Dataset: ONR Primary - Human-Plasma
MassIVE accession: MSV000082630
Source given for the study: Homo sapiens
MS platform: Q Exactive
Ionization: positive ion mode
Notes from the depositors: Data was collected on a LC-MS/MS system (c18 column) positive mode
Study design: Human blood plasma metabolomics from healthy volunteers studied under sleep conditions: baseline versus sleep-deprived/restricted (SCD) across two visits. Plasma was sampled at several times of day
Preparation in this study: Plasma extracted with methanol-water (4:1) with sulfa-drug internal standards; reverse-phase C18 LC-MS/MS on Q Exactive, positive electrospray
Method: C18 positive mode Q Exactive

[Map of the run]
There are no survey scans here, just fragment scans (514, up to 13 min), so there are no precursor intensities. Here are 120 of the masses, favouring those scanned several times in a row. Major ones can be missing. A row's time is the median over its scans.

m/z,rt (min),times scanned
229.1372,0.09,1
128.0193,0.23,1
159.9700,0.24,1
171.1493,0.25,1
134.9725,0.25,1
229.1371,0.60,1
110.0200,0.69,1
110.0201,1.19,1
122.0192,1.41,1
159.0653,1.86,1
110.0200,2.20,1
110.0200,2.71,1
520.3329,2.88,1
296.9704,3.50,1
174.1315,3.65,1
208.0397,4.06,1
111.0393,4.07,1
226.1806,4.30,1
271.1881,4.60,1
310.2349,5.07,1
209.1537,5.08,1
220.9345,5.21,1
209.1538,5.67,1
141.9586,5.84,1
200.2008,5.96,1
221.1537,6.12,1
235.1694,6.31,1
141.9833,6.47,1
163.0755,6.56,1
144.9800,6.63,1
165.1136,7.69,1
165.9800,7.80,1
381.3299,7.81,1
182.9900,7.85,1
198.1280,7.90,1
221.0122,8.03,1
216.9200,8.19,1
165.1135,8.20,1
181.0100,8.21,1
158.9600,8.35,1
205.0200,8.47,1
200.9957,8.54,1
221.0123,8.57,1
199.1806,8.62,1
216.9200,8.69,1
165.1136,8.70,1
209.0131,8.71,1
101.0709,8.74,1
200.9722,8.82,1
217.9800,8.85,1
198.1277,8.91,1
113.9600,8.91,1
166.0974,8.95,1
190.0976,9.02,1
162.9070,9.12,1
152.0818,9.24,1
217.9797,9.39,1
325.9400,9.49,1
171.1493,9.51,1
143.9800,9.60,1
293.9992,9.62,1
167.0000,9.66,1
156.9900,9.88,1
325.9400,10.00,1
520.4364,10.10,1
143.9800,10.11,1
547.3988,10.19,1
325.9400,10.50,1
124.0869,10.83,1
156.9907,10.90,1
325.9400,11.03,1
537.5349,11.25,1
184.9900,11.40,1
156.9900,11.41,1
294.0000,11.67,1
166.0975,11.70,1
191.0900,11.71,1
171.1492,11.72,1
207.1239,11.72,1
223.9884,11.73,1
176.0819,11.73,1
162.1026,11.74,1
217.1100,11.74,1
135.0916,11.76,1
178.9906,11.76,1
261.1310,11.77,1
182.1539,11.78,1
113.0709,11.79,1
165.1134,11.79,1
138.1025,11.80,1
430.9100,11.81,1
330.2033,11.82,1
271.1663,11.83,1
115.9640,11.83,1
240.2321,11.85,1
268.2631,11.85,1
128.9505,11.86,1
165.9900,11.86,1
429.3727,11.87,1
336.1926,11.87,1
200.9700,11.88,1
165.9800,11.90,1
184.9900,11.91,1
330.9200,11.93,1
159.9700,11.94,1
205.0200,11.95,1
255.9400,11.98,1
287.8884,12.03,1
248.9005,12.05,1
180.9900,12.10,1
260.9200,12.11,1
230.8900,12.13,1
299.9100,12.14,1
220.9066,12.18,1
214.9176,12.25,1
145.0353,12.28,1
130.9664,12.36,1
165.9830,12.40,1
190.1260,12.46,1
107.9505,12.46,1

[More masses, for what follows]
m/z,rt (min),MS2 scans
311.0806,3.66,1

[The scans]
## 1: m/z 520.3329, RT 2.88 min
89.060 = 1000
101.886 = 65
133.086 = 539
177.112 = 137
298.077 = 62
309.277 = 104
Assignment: C22H46O12, seen as [M+NH4]+; assigned to undecaethylene glycol, OCCOCCOCCOCCOCCOCCOCCOCCOCCOCCOCCO. (p = 0.94).
Peaks:
- 177.112 C8H17O4+ (*CCOCCOCCOCCO)
- 133.086 C6H13O3+ (*CCOCCOCCO)
- 89.060 C4H9O2+ (*CCOCCO)
Chance of each structure for C22H46O12 [M+NH4]+:
- undecaethylene glycol, OCCOCCOCCOCCOCCOCCOCCOCCOCCOCCOCCO (94%)
- not listed (6%)

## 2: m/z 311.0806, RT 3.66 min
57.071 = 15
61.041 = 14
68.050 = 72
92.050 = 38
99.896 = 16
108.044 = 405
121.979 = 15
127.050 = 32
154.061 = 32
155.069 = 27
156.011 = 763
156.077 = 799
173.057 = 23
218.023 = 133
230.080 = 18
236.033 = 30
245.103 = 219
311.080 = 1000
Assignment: Sulfadimethoxine, C12H14N4O4S, [M+H]+, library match (level 2). SMILES COc1cc(NS(=O)(=O)c2ccc(N)cc2)nc(OC)n1.
Peaks:
- 311.080 C12H15N4O4S+ precursor
- 245.103 C12H13N4O2+ loss of H2O2S
- 218.023 C6H8N3O4S+ (*S(=O)(=O)Nc1cc(OC)nc(OC)n1)
- 156.077 C6H10N3O2+ (*Nc1cc(OC)nc(OC)n1)
- 156.011 C6H6NO2S+ (*S(=O)(=O)c1ccc(N)cc1)
- 154.061 C6H8N3O2+ (*Nc1cc(OC)nc(OC)n1)
- 127.050 C5H7N2O2+
- 108.044 C6H6NO+
- 92.050 C6H6N+ (*c1ccc(N)cc1)

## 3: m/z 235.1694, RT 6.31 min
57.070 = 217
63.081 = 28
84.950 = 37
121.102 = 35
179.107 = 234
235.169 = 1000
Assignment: [M+H]+ of C15H22O2, probably 3,5-Ditert-butyl-4-hydroxybenzaldehyde, CC(C)(C)c1cc(C=O)cc(C(C)(C)C)c1O. (p = 0.87).
Peaks:
- 235.169 C15H23O2+ precursor
- 179.107 C11H15O2+ (*c1cc(C=O)cc(C(C)(C)C)c1O)
- 121.102 C9H13+
- 57.070 C4H9+ (*C(C)(C)C)
Chance of each structure for C15H22O2 [M+H]+:
- 3,5-Ditert-butyl-4-hydroxybenzaldehyde, CC(C)(C)c1cc(C=O)cc(C(C)(C)C)c1O (87%)
- 3,5-Di-tert-butylsalicylaldehyde, CC(C)(C)c1cc(C=O)c(O)c(C(C)(C)C)c1 (6%)
- not listed (7%)

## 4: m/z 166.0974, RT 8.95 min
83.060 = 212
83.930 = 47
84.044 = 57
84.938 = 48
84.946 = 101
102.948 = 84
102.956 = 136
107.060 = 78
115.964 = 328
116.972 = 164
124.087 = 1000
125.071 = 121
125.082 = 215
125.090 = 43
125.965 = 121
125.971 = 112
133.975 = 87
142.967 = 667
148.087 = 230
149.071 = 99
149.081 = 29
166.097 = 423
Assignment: Ion C8H12N3O+, likely [M+H]+ of C8H11N3O; structure open.

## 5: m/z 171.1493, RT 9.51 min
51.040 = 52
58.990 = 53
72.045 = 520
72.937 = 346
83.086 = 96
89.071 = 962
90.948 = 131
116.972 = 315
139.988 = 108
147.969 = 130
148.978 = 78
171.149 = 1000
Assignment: Ion C9H19N2O+, likely [M+H]+ of C9H18N2O; structure open. (p = 0.98).
Peaks:
- 171.149 C9H19N2O+ precursor
- 89.071 C3H9N2O+ loss of C6H10
- 83.086 C6H11+ loss of C3H8N2O
- 72.045 C3H6NO+ loss of C6H13N
Chance of each structure for C9H18N2O [M+H]+:
- 3-Cyclohexyl-1,1-dimethylurea, CN(C)C(=O)NC1CCCCC1 (42%)
- not listed (58%)

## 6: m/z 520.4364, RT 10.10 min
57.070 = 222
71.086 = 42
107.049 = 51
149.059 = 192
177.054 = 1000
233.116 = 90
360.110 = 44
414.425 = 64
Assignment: Ion C32H58NO4+, likely [M+NH4]+ of C32H54O4; structure open. (p = 0.99).
Peaks:
- 233.116 C14H17O3+
- 177.054 C10H9O3+
- 149.059 C9H9O2+
- 107.049 C7H7O+
- 71.086 C5H11+
- 57.070 C4H9+

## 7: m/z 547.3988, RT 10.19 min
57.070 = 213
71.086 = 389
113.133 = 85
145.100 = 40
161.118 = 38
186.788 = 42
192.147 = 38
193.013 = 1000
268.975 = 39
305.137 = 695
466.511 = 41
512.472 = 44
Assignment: Ion C33H55O6+, likely [M+H]+ of C33H54O6; structure open. (p = 0.99).
Peaks:
- 305.137 C17H21O5+
- 193.013 C9H5O5+
- 113.133 C8H17+
- 71.086 C5H11+
- 57.070 C4H9+

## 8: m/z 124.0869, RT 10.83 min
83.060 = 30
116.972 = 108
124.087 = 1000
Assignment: Ion C6H10N3+, likely [M+H]+ of C6H9N3; structure open.

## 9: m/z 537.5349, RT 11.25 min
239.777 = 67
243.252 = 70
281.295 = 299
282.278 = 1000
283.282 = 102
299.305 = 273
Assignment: [M+H]+ of C34H68N2O2; a weak lead is N-[2-(hexadecanoylamino)ethyl]hexadecanamide, CCCCCCCCCCCCCCCC(=O)NCCNC(=O)CCCCCCCCCCCCCCC or something close to it. (p = 0.68).
Peaks:
- 299.305 C18H39N2O+
- 282.278 C18H36NO+
- 281.295 C18H37N2+

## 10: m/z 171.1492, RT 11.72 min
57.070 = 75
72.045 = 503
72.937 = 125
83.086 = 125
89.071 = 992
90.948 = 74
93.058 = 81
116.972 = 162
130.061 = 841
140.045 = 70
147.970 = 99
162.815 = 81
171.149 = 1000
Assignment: [M+H]+ of C9H18N2O; best candidate, uncertain: 3-Cyclohexyl-1,1-dimethylurea, CN(C)C(=O)NC1CCCCC1. A better scan would help confirm this. (p = 0.50).
Peaks:
- 171.149 C9H19N2O+ precursor
- 89.071 C3H9N2O+ loss of C6H10
- 83.086 C6H11+ loss of C3H8N2O
- 72.045 C3H6NO+ loss of C6H13N
- 57.070 C4H9+
Chance of each structure for C9H18N2O [M+H]+:
- 3-Cyclohexyl-1,1-dimethylurea, CN(C)C(=O)NC1CCCCC1 (50%)
- not listed (50%)

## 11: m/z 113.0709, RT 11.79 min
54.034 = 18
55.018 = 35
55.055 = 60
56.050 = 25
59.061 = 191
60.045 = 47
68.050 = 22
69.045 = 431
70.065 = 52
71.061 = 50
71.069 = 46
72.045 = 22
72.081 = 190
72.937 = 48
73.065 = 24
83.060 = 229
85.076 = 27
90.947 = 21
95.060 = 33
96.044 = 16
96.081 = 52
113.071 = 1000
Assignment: Ion C5H9N2O+, likely [M+H]+ of C5H8N2O; structure open. (p = 0.90).
Peaks:
- 113.071 C5H9N2O+ precursor
- 95.060 C5H7N2+ loss of H2O
- 85.076 C4H9N2+ loss of CO
- 83.060 C4H7N2+ loss of CH2O
- 73.065 C4H9O+ loss of CN2
- 72.045 C3H6NO+ loss of C2H3N
- 71.061 C3H7N2+ loss of C2H2O
- 70.065 C4H8N+ loss of HNCO
- 69.045 C3H5N2+ loss of C2H4O
- 68.050 C4H6N+ loss of CH3NO
- 60.045 C2H6NO+ loss of C3H3N
- 59.061 C2H7N2+ loss of C3H2O
- 56.050 C3H6N+ loss of C2H3NO
- 55.055 C4H7+ loss of CH2N2O
- 55.018 C3H3O+ loss of C2H6N2
- 54.034 C3H4N+ loss of C2H5NO
Chance of each structure for C5H8N2O [M+H]+:
- OCCn1ccnc1 (18%)
- not listed (82%)

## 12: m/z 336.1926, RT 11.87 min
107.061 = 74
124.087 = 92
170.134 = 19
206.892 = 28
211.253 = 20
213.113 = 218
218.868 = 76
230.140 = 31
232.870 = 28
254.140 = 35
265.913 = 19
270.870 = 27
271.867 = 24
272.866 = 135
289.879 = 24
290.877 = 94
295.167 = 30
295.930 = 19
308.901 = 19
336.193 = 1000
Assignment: Ion C18H22N7+, likely [M+H]+ of C18H21N7; structure open. A better scan would help confirm this. (p = 0.72).
Peaks:
- 336.193 C18H22N7+ precursor
- 295.167 C16H19N6+ loss of C2H3N
- 254.140 C14H16N5+ loss of C4H6N2
- 230.140 C12H16N5+
- 213.113 C12H13N4+
- 124.087 C6H10N3+
- 107.061 C6H7N2+

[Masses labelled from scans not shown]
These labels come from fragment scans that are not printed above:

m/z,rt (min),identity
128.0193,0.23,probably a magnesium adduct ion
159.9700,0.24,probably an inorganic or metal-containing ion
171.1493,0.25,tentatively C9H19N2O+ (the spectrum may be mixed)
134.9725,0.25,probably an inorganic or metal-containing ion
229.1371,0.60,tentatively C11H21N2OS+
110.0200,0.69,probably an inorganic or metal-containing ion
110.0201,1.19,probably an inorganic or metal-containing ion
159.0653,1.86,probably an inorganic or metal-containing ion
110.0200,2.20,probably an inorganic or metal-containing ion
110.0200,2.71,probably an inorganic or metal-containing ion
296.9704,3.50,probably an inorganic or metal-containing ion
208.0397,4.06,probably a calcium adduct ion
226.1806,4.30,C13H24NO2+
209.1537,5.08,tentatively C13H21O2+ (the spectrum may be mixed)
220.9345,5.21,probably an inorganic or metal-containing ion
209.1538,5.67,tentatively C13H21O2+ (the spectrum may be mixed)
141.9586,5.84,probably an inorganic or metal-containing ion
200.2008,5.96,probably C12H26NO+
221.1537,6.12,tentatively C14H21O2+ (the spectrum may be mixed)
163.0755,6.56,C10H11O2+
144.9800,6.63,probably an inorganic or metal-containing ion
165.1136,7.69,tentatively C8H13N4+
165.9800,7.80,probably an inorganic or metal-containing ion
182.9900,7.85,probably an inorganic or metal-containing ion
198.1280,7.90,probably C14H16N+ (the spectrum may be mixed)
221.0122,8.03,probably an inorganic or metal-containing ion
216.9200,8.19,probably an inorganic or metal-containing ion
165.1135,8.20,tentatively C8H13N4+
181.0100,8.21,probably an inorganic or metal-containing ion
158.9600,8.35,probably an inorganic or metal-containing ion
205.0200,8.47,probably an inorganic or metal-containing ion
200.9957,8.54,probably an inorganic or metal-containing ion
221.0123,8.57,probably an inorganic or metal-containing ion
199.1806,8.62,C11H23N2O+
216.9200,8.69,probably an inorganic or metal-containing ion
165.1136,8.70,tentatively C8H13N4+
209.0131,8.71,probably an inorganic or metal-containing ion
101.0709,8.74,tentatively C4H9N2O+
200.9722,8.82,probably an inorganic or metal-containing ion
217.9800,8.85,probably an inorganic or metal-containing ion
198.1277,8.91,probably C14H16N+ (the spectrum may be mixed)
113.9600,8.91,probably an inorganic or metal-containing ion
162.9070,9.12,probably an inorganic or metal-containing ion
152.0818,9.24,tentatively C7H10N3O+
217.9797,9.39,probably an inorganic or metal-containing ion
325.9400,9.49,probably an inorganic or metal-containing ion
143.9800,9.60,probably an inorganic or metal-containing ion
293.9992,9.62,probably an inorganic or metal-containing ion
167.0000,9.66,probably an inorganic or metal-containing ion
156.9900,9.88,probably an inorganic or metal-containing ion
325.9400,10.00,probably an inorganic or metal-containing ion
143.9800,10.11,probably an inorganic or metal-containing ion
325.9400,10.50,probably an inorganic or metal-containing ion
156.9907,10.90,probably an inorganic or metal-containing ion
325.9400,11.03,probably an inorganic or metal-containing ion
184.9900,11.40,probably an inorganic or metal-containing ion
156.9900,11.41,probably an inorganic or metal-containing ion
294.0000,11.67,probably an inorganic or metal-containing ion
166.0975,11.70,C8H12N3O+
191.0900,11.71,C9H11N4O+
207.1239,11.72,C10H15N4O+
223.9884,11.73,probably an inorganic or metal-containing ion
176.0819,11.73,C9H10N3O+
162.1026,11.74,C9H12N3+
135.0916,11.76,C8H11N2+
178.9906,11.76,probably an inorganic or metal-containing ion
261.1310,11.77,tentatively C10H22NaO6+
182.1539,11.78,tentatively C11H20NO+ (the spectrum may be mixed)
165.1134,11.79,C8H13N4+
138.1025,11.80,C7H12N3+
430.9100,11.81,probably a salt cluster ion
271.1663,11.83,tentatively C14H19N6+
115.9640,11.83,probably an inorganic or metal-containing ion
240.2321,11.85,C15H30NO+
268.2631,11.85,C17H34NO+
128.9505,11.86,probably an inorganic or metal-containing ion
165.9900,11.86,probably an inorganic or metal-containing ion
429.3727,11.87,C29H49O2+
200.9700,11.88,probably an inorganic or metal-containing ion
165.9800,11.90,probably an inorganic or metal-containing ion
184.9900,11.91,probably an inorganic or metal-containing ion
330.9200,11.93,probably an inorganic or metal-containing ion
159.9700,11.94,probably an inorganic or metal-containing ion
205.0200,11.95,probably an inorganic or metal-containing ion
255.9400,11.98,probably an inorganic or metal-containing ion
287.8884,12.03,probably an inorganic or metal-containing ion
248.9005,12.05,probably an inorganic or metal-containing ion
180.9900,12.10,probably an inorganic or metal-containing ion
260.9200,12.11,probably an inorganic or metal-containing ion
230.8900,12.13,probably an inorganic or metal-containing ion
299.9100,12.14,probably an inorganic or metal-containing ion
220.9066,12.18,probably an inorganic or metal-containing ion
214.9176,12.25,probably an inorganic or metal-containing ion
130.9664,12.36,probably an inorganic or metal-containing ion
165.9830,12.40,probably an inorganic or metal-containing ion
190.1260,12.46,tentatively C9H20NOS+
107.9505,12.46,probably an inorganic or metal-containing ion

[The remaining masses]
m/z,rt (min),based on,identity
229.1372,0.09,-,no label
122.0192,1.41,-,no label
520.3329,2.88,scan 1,"undecaethylene glycol, C22H46O12 [M+NH4]+, usually a lab contaminant"
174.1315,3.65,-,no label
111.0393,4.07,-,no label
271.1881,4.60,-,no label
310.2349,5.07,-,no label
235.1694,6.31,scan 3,"likely 3,5-Ditert-butyl-4-hydroxybenzaldehyde, C15H22O2 [M+H]+, usually a lab contaminant"
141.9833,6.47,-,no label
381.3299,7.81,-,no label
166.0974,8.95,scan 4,probably C8H11N3O [M+H]+
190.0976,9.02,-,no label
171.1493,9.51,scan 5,probably C9H18N2O [M+H]+
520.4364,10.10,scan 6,probably C32H54O4 [M+NH4]+
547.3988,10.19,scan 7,probably C33H54O6 [M+H]+
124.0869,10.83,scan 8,probably C6H9N3 [M+H]+
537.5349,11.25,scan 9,"tentatively N-[2-(hexadecanoylamino)ethyl]hexadecanamide or an isomer, C34H68N2O2 [M+H]+, usually a lab contaminant"
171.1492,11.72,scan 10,"tentatively 3-Cyclohexyl-1,1-dimethylurea, C9H18N2O [M+H]+"
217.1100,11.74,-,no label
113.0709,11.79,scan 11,probably C5H8N2O [M+H]+
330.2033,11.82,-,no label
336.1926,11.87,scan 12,probably C18H21N7 [M+H]+
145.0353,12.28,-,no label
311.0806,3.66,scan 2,"putatively Sulfadimethoxine, C12H14N4O4S [M+H]+, often an added standard"

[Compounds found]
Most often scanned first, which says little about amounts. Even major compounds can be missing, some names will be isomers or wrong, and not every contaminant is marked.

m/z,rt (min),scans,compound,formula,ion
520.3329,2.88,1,"undecaethylene glycol, usually a lab contaminant",C22H46O12,[M+NH4]+
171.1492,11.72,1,"tentatively 3-Cyclohexyl-1,1-dimethylurea",C9H18N2O,[M+H]+
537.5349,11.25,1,"tentatively N-[2-(hexadecanoylamino)ethyl]hexadecanamide or an isomer, usually a lab contaminant",C34H68N2O2,[M+H]+
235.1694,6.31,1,"likely 3,5-Ditert-butyl-4-hydroxybenzaldehyde, usually a lab contaminant",C15H22O2,[M+H]+
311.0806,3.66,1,"putatively Sulfadimethoxine, often an added standard",C12H14N4O4S,[M+H]+